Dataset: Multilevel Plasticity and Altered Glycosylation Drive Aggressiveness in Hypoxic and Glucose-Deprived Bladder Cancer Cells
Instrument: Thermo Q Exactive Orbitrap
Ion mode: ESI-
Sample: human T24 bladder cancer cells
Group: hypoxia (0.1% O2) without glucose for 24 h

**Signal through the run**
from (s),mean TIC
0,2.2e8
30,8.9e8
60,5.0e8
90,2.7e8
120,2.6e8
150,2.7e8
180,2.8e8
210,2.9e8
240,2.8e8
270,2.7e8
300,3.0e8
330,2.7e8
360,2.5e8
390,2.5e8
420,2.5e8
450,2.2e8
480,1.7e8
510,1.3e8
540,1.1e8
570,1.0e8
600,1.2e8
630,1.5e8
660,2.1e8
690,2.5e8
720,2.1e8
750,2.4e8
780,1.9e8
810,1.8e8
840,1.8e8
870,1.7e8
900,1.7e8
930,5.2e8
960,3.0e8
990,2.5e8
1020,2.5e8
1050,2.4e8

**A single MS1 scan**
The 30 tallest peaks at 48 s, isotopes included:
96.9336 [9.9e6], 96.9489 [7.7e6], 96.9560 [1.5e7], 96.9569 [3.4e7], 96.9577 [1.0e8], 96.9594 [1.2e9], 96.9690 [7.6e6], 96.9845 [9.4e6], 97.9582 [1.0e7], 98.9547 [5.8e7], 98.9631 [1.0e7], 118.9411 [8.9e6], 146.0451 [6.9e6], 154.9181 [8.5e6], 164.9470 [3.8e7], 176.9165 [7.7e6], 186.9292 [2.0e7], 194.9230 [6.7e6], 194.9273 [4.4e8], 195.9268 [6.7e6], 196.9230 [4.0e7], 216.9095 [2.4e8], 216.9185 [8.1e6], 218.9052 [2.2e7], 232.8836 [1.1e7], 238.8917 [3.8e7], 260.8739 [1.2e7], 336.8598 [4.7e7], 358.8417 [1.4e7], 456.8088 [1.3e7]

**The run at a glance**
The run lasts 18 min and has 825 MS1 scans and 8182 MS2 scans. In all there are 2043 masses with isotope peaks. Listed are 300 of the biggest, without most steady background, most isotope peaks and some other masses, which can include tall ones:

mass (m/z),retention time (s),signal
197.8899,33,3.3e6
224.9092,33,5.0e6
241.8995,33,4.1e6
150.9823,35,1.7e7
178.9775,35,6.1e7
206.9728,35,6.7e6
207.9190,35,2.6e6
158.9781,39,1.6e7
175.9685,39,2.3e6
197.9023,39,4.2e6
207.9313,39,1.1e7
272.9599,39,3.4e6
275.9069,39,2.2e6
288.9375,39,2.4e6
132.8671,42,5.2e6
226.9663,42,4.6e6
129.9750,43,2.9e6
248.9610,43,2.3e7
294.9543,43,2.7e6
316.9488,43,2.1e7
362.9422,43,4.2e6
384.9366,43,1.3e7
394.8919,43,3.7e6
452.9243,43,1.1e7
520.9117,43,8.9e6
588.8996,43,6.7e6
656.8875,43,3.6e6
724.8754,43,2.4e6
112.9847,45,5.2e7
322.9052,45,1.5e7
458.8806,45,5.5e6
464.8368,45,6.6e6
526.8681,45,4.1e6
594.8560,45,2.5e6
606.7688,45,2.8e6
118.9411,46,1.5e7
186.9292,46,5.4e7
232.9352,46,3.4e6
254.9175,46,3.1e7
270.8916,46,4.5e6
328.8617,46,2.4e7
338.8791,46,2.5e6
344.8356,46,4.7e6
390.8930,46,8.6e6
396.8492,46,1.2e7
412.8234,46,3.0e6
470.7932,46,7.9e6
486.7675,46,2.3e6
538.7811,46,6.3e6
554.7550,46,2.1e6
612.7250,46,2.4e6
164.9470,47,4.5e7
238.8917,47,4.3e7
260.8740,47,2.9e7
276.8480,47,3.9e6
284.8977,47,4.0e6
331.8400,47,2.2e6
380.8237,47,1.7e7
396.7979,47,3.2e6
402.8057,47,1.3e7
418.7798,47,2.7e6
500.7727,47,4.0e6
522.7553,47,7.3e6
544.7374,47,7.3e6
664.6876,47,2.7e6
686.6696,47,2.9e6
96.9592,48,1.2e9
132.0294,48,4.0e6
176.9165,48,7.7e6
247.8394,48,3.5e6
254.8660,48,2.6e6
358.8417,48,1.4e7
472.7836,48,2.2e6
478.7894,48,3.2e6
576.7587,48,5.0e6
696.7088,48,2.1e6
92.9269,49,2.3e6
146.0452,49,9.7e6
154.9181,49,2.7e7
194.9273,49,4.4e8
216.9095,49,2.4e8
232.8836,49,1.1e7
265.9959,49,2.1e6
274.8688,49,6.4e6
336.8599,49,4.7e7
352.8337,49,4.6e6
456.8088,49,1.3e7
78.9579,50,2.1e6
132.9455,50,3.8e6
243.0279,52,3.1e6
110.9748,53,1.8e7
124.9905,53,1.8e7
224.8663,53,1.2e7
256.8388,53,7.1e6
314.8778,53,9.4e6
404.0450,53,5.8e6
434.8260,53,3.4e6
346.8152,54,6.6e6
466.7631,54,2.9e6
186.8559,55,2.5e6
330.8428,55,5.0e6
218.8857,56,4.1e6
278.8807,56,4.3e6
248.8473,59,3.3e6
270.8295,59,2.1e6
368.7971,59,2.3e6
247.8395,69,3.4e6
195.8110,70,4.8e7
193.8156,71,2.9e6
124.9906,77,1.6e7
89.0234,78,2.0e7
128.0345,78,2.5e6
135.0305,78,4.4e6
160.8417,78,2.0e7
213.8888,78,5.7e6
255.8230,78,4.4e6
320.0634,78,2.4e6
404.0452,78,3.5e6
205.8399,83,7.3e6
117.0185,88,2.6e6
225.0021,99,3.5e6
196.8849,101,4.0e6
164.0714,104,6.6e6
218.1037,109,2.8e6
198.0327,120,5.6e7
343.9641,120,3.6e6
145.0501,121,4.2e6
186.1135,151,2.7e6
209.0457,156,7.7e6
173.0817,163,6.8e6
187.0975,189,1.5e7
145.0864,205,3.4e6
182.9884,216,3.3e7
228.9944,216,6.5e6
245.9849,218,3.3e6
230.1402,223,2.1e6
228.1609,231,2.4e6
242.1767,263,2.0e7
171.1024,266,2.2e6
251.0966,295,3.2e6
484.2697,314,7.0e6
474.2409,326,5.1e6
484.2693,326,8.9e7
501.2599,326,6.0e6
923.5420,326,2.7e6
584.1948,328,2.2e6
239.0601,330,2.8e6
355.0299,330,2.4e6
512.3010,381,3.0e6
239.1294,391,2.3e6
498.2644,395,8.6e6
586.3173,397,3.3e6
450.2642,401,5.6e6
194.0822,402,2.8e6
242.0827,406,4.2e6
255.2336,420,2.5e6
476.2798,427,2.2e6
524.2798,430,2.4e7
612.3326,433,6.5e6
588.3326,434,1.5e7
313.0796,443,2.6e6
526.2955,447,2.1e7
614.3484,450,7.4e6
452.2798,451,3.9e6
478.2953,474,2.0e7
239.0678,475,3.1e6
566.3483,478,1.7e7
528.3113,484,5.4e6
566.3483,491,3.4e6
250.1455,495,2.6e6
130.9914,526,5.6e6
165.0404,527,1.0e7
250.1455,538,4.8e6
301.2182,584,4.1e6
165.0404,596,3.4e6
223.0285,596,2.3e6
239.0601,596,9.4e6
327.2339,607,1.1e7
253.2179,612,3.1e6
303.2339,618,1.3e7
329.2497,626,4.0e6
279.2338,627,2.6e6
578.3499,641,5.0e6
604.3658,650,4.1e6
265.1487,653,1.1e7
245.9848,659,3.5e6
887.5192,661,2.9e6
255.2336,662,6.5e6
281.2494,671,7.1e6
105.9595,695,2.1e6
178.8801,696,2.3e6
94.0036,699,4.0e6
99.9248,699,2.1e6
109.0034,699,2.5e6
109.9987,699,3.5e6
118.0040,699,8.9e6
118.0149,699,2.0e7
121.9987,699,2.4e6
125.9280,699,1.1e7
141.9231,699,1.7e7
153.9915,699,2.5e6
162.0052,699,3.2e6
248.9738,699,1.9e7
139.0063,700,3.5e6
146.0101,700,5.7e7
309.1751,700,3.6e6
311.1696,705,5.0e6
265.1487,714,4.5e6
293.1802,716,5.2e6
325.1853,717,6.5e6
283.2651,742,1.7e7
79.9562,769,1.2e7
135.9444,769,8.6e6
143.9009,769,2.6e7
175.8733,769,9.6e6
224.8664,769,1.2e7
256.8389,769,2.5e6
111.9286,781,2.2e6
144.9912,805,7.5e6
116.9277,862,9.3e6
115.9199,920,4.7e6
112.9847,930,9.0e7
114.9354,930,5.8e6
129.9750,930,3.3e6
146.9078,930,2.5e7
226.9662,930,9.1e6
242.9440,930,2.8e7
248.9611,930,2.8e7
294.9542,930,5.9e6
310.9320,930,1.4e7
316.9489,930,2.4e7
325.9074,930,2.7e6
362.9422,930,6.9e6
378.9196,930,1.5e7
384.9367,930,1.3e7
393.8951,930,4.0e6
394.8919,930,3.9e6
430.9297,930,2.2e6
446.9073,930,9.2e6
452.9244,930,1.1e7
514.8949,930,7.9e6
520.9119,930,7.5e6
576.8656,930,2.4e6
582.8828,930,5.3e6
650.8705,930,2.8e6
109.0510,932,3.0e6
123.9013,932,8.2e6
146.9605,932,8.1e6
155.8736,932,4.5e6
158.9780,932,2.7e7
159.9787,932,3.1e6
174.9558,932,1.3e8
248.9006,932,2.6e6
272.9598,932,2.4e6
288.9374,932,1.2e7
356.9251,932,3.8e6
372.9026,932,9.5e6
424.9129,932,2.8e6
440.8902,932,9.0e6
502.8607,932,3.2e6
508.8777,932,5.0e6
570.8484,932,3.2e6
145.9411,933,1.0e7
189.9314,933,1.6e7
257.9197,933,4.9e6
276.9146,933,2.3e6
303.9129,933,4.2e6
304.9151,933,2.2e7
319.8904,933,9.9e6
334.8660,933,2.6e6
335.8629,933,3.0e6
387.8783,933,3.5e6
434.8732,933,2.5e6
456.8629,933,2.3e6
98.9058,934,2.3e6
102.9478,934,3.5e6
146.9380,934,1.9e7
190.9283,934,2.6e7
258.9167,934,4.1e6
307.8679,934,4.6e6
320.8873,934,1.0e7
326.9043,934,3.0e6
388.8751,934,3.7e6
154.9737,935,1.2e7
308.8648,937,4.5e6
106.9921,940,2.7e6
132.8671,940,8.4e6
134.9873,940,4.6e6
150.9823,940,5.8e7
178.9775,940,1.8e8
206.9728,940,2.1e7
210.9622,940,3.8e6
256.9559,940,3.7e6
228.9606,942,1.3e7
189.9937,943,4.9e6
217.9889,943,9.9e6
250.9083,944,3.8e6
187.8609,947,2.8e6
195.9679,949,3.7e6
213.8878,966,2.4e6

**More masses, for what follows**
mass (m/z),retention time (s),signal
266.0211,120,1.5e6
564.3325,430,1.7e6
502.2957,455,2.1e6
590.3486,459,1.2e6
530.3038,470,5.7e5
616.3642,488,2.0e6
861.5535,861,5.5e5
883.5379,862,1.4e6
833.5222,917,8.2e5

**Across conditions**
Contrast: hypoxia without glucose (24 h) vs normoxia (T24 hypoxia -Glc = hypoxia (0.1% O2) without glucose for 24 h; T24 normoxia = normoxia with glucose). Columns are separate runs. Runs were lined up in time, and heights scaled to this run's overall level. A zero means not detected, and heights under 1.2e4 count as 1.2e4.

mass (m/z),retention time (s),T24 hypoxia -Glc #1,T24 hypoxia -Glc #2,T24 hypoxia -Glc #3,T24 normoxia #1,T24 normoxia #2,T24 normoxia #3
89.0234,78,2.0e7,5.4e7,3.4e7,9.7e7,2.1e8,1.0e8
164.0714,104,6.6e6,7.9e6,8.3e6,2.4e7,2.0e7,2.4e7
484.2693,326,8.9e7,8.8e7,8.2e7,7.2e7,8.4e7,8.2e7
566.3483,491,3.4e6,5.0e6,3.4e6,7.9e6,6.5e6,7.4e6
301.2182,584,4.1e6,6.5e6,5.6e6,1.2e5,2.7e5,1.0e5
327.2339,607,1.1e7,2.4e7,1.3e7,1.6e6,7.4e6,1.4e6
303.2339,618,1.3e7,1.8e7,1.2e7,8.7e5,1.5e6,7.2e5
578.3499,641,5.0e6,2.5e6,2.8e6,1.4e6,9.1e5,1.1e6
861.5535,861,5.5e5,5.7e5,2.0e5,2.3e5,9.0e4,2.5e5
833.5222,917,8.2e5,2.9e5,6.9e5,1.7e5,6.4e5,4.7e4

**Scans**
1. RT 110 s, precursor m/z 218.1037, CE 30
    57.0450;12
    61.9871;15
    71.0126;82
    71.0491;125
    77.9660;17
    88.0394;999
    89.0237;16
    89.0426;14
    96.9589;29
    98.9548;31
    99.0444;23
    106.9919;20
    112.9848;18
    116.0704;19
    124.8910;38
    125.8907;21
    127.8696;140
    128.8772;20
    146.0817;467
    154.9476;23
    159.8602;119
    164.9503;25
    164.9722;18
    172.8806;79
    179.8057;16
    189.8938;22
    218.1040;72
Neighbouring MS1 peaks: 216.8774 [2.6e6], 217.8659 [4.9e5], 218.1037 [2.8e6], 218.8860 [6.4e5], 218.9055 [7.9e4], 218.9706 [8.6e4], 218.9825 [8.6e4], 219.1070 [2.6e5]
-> C9H17NO5, seen as [M-H]-; assigned to pantothenic acid, CC(C)(CO)C(O)C(=O)NCCC(=O)O.

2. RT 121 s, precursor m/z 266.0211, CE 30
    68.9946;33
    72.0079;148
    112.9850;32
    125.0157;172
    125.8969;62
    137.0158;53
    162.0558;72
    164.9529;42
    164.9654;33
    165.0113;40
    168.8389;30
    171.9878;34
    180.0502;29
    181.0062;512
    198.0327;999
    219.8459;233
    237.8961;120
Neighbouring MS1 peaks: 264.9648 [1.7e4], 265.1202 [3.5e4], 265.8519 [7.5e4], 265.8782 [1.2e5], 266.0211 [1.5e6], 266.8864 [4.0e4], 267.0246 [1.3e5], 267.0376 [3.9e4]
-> Tentatively 2-Chloro-phenylalanine, NC(Cc1ccccc1Cl)C(=O)O (C9H10ClNO2, [M-H+HCOONa]-). Another ion of the same compound would help confirm this.
Peak assignments: 162.0558 C9H8NO2-; 181.0062 C9H6ClO2-; 198.0327 C9H9ClNO2-

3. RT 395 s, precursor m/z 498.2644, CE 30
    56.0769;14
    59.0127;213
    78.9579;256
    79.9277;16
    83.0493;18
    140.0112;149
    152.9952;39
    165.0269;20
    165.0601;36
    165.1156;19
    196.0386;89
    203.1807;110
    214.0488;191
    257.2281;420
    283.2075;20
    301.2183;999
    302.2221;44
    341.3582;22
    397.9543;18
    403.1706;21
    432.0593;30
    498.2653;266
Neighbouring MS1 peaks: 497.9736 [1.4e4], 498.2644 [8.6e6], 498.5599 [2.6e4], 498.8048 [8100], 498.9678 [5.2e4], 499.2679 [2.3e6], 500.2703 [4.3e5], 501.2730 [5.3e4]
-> Level 3: LPE 20:5 | C25H42NO7P | [M-H]-.
Peak assignments: 140.0112 C6H4O4-•; 196.0386 C5H11NO5P-; 203.1807 C15H23-; 214.0488 C5H13NO6P-; 257.2281 C19H29-; 301.2183 C20H29O2-; 498.2653 C25H41NO7P- precursor

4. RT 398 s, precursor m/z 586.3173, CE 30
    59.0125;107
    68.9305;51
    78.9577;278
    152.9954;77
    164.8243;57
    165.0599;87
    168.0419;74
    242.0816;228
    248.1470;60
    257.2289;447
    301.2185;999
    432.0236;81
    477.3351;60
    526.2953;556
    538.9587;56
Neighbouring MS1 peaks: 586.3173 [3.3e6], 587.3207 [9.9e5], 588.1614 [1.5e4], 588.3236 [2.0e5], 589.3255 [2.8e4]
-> [M+HCOO]- of LPC 20:5, C28H48NO7P (rule-based lipid annotation).
Peak assignments: 242.0816 C7H17NO6P-; 257.2289 C19H29-; 301.2185 C20H29O2-; 526.2953 C27H45NO7P-

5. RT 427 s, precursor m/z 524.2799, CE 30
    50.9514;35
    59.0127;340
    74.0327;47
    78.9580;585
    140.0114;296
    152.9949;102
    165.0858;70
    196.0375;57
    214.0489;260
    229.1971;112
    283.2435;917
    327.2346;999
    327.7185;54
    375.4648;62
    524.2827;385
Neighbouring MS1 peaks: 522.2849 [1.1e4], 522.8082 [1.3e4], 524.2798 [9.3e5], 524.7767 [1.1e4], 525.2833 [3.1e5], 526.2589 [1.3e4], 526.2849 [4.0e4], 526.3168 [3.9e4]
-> [M-H]- of LPE 22:6, C27H44NO7P (rule-based lipid annotation). Double-bond position and branching are not determined.
Peak assignments: 140.0114 C6H4O4-•; 214.0489 C5H13NO6P-; 229.1971 C17H25-; 283.2435 C21H31-; 327.2346 C22H31O2-; 524.2827 C27H43NO7P- precursor

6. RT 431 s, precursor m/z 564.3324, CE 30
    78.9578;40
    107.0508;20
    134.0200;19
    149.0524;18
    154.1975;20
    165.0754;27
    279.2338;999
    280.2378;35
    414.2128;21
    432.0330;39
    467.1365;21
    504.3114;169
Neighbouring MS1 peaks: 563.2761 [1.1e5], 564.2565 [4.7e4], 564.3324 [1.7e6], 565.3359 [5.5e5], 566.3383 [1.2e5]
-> Level 3: LPC 18:2 | C26H50NO7P | [M+HCOO]-.
Peak assignments: 279.2338 C18H31O2-; 504.3114 C25H47NO7P-

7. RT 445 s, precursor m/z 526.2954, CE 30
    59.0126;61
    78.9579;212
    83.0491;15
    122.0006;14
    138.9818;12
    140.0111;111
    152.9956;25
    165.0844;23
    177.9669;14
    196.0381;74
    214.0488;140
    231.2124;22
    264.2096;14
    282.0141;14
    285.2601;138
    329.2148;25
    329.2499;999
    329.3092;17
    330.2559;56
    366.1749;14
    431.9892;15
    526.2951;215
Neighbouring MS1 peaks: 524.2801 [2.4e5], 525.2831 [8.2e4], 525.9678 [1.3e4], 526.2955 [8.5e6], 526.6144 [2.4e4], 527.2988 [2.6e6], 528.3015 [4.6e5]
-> lysophosphatidylethanolamine; LPE 22:5; C27H46NO7P; [M-H]-.
Peak assignments: 140.0111 C6H4O4-•; 196.0381 C5H11NO5P-; 214.0488 C5H13NO6P-; 285.2601 C21H33-; 329.2499 C22H33O2-; 526.2951 C27H45NO7P- precursor

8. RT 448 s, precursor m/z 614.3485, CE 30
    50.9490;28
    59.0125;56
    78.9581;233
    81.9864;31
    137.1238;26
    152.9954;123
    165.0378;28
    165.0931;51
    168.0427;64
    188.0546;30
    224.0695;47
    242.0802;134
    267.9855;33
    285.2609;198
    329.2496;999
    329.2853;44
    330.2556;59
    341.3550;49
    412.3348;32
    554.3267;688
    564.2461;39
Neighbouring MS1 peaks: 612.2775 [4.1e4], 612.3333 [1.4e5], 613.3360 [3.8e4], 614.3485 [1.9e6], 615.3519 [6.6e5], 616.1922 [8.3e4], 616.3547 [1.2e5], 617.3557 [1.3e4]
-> Level 3: LPC 22:5 | C30H52NO7P | [M+HCOO]-.
Peak assignments: 165.0931 C10H13O2-; 224.0695 C7H15NO5P-; 242.0802 C7H17NO6P-; 285.2609 C21H33-; 329.2496 C22H33O2-; 329.2853 C23H37O-; 554.3267 C29H49NO7P-

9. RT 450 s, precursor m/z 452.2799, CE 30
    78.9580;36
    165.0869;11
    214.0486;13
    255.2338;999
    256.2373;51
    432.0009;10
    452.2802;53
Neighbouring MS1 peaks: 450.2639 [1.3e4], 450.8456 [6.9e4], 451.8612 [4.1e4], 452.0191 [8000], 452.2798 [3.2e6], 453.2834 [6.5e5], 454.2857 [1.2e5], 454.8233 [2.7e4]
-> Lipid: LPE 16:0 (C21H44NO7P, [M-H]-).
Peak assignments: 255.2338 C16H31O2-; 452.2802 C21H43NO7P- precursor

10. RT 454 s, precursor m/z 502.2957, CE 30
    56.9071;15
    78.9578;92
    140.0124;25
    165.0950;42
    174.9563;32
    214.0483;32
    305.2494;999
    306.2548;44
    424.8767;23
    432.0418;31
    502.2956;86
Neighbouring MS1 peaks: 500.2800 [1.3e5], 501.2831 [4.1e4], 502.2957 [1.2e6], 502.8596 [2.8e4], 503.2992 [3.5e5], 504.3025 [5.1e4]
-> Level 3: LPE 20:3 | C25H46NO7P | [M-H]-. The chain is known only by its carbons and double bonds.
Peak assignments: 305.2494 C20H33O2-; 502.2956 C25H45NO7P- precursor

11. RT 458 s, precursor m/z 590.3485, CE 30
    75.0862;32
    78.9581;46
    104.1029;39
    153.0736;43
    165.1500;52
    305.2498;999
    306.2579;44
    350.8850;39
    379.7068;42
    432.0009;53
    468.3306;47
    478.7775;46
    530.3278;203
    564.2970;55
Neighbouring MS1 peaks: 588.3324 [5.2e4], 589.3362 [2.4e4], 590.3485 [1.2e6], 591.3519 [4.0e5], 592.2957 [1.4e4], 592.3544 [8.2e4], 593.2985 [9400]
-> [M+HCOO]- of LPC 20:3, C28H52NO7P (rule-based lipid annotation).
Peak assignments: 305.2498 C20H33O2-; 530.3278 C27H49NO7P-

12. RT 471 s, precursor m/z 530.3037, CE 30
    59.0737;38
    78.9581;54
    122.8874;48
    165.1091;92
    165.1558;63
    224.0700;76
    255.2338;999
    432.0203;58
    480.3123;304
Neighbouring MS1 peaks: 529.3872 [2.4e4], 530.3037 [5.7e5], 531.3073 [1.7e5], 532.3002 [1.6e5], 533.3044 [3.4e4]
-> Likely the lipid LPC 16:0 (C24H50NO7P, [M+Cl]-).
Peak assignments: 255.2338 C16H31O2-

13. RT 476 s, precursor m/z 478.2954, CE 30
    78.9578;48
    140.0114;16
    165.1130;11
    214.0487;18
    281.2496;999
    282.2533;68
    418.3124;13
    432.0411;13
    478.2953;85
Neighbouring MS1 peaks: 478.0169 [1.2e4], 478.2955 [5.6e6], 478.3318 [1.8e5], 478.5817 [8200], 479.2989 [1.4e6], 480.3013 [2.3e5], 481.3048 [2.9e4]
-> Lipid: LPE 18:1 (C23H46NO7P, [M-H]-).
Peak assignments: 281.2496 C18H33O2-; 478.2953 C23H45NO7P- precursor

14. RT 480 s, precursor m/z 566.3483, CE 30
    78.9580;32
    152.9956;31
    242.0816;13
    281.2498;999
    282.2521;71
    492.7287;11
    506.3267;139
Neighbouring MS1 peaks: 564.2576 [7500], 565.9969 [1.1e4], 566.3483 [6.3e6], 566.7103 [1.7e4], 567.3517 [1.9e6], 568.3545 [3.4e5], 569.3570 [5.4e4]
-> lysophosphatidylcholine; LPC 18:1; C26H52NO7P; [M+HCOO]-. Double-bond position and branching are not determined.
Peak assignments: 281.2498 C18H33O2-; 506.3267 C25H49NO7P-

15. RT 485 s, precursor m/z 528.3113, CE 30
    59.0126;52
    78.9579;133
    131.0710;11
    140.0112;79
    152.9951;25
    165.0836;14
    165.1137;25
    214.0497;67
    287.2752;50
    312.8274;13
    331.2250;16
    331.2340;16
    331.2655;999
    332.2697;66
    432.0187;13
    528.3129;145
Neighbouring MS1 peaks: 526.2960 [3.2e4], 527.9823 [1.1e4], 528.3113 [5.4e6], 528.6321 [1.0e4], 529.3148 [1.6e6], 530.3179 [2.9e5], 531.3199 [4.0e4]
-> [M-H]- of LPE 22:4, C27H48NO7P (rule-based lipid annotation).
Peak assignments: 214.0497 C5H13NO6P-; 287.2752 C21H35-; 331.2655 C22H35O2-; 528.3129 C27H47NO7P- precursor

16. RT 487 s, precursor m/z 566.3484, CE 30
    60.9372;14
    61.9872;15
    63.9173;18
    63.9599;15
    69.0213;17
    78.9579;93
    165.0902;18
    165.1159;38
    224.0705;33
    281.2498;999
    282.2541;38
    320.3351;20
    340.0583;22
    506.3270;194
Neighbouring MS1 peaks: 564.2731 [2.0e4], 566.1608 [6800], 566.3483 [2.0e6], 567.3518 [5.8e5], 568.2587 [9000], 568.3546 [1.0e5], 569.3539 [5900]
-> Level 3: LPC 18:1 | C26H52NO7P | [M+HCOO]-.
Peak assignments: 281.2498 C18H33O2-; 506.3270 C25H49NO7P-

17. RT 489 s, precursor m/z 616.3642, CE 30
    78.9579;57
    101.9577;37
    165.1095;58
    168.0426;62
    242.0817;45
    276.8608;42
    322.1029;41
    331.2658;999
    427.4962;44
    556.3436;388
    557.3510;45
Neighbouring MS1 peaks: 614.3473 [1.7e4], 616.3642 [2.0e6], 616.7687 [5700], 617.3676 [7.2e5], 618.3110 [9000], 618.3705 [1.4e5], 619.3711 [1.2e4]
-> lysophosphatidylcholine; LPC 22:4; C30H54NO7P; [M+HCOO]-.
Peak assignments: 242.0817 C7H17NO6P-; 331.2658 C22H35O2-; 556.3436 C29H51NO7P-

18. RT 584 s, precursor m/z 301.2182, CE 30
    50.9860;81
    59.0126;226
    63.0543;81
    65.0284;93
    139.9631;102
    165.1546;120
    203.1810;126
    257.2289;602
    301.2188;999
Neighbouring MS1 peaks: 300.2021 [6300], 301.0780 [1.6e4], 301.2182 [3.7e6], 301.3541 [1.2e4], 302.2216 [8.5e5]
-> C20H29O2-; most likely C20H30O2 as [M-H]-. No structure assigned. This scan alone may not settle the call.
Peak assignments: 203.1810 C15H23-; 257.2289 C19H29-; 301.2188 C20H29O2- precursor

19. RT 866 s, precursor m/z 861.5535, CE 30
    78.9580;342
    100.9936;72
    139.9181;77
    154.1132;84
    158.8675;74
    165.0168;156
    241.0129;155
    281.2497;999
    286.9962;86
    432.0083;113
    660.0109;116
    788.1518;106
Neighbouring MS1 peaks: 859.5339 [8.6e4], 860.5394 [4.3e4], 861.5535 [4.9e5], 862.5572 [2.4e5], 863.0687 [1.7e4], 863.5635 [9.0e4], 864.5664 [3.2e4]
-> Lipid: PI 18:1_18:1 (C45H83O13P, [M-H]-).
Peak assignments: 241.0129 C6H10O8P-; 281.2497 C18H33O2-; 286.9962 C10H8O8P-

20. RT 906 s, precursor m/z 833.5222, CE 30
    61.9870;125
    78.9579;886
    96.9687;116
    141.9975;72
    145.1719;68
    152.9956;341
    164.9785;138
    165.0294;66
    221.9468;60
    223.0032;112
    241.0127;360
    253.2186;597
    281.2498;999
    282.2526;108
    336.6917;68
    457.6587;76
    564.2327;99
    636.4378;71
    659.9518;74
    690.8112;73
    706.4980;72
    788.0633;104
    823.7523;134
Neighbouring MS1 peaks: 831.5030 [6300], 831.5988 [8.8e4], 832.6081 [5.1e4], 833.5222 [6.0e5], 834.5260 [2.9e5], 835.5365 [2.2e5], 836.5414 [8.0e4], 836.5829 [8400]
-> phosphatidylinositol; PI 16:1_18:1; C43H79O13P; [M-H]-.
Peak assignments: 152.9956 C3H6O5P-; 223.0032 C6H8O7P-; 241.0127 C6H10O8P-; 253.2186 C16H29O2-; 281.2498 C18H33O2-

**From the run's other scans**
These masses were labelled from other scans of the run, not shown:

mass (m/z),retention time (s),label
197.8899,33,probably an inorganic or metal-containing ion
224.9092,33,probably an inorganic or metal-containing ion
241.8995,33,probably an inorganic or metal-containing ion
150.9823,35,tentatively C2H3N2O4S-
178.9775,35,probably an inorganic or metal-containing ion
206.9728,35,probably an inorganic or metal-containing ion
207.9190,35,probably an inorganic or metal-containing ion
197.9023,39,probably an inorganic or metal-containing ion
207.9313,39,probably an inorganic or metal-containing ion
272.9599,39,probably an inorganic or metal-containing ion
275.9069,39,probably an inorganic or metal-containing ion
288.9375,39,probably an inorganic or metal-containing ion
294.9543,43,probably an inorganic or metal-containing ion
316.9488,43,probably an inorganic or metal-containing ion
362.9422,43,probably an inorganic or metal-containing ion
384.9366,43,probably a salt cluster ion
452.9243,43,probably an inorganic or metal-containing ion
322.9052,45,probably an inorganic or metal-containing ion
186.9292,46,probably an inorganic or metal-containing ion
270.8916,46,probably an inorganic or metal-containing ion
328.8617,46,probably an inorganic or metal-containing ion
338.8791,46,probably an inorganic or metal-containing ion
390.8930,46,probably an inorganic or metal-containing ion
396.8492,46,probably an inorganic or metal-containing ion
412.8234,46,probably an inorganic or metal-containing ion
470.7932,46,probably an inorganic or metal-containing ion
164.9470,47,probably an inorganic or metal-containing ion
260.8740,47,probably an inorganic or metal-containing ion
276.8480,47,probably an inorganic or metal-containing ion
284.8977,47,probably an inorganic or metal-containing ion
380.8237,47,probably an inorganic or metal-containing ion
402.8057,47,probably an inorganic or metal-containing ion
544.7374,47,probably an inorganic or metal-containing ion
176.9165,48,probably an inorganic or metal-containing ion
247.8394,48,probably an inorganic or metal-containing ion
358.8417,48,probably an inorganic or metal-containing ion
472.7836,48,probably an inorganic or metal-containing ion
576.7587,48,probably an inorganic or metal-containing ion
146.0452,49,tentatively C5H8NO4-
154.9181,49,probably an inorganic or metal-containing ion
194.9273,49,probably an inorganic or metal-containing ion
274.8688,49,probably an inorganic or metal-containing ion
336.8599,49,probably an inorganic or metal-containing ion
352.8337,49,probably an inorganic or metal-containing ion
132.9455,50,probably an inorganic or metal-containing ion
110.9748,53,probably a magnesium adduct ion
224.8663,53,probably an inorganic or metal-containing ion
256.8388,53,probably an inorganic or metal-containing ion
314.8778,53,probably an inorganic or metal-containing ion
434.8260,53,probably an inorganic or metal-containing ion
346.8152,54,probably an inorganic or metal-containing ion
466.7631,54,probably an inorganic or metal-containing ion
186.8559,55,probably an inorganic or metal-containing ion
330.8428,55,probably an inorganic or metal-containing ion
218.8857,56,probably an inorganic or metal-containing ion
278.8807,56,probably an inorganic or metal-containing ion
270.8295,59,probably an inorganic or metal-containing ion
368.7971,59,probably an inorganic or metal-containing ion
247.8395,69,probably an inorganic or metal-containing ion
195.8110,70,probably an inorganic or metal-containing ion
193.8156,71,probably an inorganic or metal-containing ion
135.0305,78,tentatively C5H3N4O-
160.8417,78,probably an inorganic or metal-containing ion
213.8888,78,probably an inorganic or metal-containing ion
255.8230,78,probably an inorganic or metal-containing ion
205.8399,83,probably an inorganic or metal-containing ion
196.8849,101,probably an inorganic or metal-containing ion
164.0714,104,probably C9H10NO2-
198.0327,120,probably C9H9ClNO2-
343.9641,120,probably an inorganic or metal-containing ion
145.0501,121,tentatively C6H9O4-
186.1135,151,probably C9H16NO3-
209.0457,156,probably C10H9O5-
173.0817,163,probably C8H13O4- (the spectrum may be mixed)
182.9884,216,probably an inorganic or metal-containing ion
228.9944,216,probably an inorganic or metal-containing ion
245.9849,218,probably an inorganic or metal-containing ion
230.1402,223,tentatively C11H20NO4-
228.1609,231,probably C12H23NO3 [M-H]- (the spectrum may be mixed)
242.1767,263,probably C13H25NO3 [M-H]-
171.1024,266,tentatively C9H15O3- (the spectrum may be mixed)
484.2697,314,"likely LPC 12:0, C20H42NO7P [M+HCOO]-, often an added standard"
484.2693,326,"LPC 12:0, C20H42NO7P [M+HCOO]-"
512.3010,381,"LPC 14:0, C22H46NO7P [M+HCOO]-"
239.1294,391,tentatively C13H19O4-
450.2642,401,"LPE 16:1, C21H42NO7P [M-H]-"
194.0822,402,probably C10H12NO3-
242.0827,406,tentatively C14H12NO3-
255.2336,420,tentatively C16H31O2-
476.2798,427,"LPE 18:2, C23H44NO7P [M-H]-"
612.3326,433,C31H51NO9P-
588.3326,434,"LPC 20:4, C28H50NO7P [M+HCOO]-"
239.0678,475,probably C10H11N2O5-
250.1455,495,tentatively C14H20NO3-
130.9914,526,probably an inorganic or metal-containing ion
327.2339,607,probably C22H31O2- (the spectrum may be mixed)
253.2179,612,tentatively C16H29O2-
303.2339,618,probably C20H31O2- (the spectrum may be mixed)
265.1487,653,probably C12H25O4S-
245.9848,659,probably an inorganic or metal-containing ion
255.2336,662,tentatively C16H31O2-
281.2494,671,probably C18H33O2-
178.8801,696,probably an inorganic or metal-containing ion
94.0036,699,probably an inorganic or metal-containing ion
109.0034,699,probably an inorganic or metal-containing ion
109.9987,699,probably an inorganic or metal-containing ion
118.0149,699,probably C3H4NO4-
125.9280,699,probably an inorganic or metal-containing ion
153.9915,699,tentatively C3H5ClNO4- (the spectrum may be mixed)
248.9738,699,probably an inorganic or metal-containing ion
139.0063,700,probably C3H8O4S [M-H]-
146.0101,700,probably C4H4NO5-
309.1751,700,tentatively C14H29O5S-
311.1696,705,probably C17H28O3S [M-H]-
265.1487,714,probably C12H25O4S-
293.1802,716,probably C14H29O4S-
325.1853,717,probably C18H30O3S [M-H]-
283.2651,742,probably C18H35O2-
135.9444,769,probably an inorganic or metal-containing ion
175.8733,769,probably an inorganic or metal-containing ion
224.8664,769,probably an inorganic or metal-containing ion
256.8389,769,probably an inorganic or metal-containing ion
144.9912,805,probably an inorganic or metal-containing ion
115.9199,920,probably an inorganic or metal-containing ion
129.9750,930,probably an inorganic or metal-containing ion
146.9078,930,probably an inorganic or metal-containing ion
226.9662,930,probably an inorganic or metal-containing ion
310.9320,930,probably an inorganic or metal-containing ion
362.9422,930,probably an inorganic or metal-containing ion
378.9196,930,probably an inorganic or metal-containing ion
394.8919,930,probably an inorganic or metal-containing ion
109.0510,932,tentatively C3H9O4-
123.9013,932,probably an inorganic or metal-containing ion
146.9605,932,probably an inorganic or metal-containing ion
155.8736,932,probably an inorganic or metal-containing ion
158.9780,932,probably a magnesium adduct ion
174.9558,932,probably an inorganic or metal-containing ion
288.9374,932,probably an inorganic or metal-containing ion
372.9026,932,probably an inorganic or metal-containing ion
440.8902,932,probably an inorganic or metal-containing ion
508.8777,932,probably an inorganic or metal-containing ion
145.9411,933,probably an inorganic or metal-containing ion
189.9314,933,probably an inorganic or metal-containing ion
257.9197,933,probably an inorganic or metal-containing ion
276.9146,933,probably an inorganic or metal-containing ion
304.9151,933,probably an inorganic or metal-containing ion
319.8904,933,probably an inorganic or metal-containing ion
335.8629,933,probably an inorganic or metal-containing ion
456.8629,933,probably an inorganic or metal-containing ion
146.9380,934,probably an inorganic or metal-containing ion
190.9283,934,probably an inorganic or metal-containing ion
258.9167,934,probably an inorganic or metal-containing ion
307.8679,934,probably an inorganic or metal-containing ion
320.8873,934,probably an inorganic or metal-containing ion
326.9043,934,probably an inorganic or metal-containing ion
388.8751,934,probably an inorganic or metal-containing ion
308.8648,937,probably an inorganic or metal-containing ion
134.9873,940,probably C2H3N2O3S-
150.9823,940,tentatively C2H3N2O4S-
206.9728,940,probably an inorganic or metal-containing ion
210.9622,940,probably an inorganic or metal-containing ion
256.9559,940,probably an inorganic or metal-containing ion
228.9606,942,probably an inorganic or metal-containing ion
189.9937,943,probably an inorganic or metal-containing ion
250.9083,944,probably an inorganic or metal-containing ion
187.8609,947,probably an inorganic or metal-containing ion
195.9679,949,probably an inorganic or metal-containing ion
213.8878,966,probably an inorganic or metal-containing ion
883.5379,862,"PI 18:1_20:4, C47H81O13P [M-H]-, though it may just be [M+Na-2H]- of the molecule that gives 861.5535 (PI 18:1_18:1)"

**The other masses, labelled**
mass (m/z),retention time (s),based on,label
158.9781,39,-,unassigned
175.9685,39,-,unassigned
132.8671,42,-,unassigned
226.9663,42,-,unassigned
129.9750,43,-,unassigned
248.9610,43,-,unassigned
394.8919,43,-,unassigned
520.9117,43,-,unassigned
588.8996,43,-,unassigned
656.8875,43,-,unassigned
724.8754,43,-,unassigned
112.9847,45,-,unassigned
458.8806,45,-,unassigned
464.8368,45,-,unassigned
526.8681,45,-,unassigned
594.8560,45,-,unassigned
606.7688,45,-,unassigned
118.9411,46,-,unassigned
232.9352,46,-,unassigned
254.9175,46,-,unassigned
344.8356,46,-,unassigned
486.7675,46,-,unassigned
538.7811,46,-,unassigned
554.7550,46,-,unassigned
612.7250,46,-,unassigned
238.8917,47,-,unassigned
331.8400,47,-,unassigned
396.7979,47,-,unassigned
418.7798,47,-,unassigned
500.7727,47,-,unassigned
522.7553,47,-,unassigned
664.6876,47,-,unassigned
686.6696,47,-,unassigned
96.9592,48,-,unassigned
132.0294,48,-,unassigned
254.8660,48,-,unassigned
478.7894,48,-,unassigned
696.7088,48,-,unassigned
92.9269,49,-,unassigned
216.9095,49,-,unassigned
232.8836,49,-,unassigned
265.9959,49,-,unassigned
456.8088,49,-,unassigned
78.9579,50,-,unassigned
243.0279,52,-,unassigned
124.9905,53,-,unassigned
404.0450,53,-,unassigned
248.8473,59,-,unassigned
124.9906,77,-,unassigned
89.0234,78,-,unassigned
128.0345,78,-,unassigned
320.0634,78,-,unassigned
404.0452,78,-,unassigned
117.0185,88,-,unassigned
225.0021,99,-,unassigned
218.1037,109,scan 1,"likely pantothenic acid, C9H17NO5 [M-H]-"
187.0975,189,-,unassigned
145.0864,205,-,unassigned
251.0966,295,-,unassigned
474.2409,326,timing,probably [M+Cl]- of the molecule that gives 484.2693 (LPC 12:0)
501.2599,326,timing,probably [M+NO3]- of the molecule that gives 484.2693 (LPC 12:0)
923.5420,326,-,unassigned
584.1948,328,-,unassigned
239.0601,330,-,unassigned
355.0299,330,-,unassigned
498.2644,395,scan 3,"LPE 20:5, C25H42NO7P [M-H]-"
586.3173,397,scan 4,"LPC 20:5, C28H48NO7P [M+HCOO]-"
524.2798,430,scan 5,"LPE 22:6, C27H44NO7P [M-H]-"
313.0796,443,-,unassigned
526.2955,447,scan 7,"LPE 22:5, C27H46NO7P [M-H]-"
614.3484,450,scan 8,"LPC 22:5, C30H52NO7P [M+HCOO]-"
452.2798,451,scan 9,"LPE 16:0, C21H44NO7P [M-H]-"
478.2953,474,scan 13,"LPE 18:1, C23H46NO7P [M-H]-"
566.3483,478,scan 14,"LPC 18:1, C26H52NO7P [M+HCOO]-"
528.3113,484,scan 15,"LPE 22:4, C27H48NO7P [M-H]-"
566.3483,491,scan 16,"LPC 18:1, C26H52NO7P [M+HCOO]-"
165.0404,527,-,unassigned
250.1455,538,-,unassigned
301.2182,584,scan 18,probably C20H30O2 [M-H]-
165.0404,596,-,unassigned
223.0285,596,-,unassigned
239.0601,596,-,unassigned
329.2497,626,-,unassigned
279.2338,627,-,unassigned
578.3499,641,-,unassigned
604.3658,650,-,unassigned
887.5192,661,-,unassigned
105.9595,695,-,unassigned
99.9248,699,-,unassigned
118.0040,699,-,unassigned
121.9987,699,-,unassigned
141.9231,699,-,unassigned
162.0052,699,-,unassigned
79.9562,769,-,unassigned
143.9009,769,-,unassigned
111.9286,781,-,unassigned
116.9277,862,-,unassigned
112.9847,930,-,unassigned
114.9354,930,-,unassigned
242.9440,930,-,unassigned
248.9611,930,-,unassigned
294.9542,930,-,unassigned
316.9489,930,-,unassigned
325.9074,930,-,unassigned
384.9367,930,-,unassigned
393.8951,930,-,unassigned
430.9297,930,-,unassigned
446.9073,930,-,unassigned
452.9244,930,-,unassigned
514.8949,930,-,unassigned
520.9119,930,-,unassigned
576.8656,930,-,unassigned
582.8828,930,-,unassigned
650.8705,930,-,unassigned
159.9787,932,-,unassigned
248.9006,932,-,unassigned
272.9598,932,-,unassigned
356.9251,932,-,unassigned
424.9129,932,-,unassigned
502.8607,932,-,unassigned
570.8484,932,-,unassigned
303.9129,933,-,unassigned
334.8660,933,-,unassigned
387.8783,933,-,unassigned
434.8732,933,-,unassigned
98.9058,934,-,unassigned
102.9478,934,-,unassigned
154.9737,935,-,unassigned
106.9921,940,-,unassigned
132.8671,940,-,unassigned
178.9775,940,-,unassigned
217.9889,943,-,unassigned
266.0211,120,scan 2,"tentatively 2-Chloro-phenylalanine, C9H10ClNO2 [M-H+HCOONa]-, often an added standard"
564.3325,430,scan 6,"LPC 18:2, C26H50NO7P [M+HCOO]-"
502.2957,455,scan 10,"LPE 20:3, C25H46NO7P [M-H]-"
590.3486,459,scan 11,"LPC 20:3, C28H52NO7P [M+HCOO]-"
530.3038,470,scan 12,"likely LPC 16:0, C24H50NO7P [M+Cl]-"
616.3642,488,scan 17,"LPC 22:4, C30H54NO7P [M+HCOO]-"
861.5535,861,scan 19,"PI 18:1_18:1, C45H83O13P [M-H]-"
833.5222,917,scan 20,"PI 16:1_18:1, C43H79O13P [M-H]-"

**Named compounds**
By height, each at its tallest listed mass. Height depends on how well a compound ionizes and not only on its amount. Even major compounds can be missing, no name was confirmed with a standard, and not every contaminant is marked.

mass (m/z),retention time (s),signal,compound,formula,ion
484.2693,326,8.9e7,LPC 12:0,C20H42NO7P,[M+HCOO]-
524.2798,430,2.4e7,LPE 22:6,C27H44NO7P,[M-H]-
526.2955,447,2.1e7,LPE 22:5,C27H46NO7P,[M-H]-
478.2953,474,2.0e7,LPE 18:1,C23H46NO7P,[M-H]-
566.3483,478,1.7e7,LPC 18:1,C26H52NO7P,[M+HCOO]-
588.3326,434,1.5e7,LPC 20:4,C28H50NO7P,[M+HCOO]-
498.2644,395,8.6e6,LPE 20:5,C25H42NO7P,[M-H]-
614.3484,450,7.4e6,LPC 22:5,C30H52NO7P,[M+HCOO]-
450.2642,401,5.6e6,LPE 16:1,C21H42NO7P,[M-H]-
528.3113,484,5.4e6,LPE 22:4,C27H48NO7P,[M-H]-
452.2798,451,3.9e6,LPE 16:0,C21H44NO7P,[M-H]-
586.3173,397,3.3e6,LPC 20:5,C28H48NO7P,[M+HCOO]-
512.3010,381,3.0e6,LPC 14:0,C22H46NO7P,[M+HCOO]-
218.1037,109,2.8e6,likely pantothenic acid,C9H17NO5,[M-H]-
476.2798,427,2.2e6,LPE 18:2,C23H44NO7P,[M-H]-
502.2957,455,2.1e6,LPE 20:3,C25H46NO7P,[M-H]-
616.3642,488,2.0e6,LPC 22:4,C30H54NO7P,[M+HCOO]-
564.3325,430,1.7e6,LPC 18:2,C26H50NO7P,[M+HCOO]-
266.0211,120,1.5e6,"tentatively 2-Chloro-phenylalanine, often an added standard",C9H10ClNO2,[M-H+HCOONa]-
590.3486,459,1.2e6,LPC 20:3,C28H52NO7P,[M+HCOO]-
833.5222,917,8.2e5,PI 16:1_18:1,C43H79O13P,[M-H]-
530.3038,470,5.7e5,likely LPC 16:0,C24H50NO7P,[M+Cl]-
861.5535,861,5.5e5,PI 18:1_18:1,C45H83O13P,[M-H]-

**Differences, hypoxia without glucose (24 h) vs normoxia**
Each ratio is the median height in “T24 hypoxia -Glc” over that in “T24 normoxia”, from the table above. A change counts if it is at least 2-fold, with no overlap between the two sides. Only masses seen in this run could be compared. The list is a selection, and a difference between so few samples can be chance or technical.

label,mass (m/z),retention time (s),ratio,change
probably C20H30O2 [M-H]-,301.2182,584,47,more in T24 hypoxia -Glc
probably C20H31O2- (the spectrum may be mixed),303.2339,618,15,more in T24 hypoxia -Glc
probably C22H31O2- (the spectrum may be mixed),327.2339,607,8.1,more in T24 hypoxia -Glc
"PI 16:1_18:1, C43H79O13P [M-H]-",833.5222,917,4.1,not clearly different
unassigned,578.3499,641,2.5,more in T24 hypoxia -Glc
"PI 18:1_18:1, C45H83O13P [M-H]-",861.5535,861,2.4,not clearly different
"LPC 12:0, C20H42NO7P [M+HCOO]-",484.2693,326,1.1,not clearly different
"LPC 18:1, C26H52NO7P [M+HCOO]-",566.3483,491,0.46,less in T24 hypoxia -Glc
unassigned,89.0234,78,0.34,less in T24 hypoxia -Glc
probably C9H10NO2-,164.0714,104,0.33,less in T24 hypoxia -Glc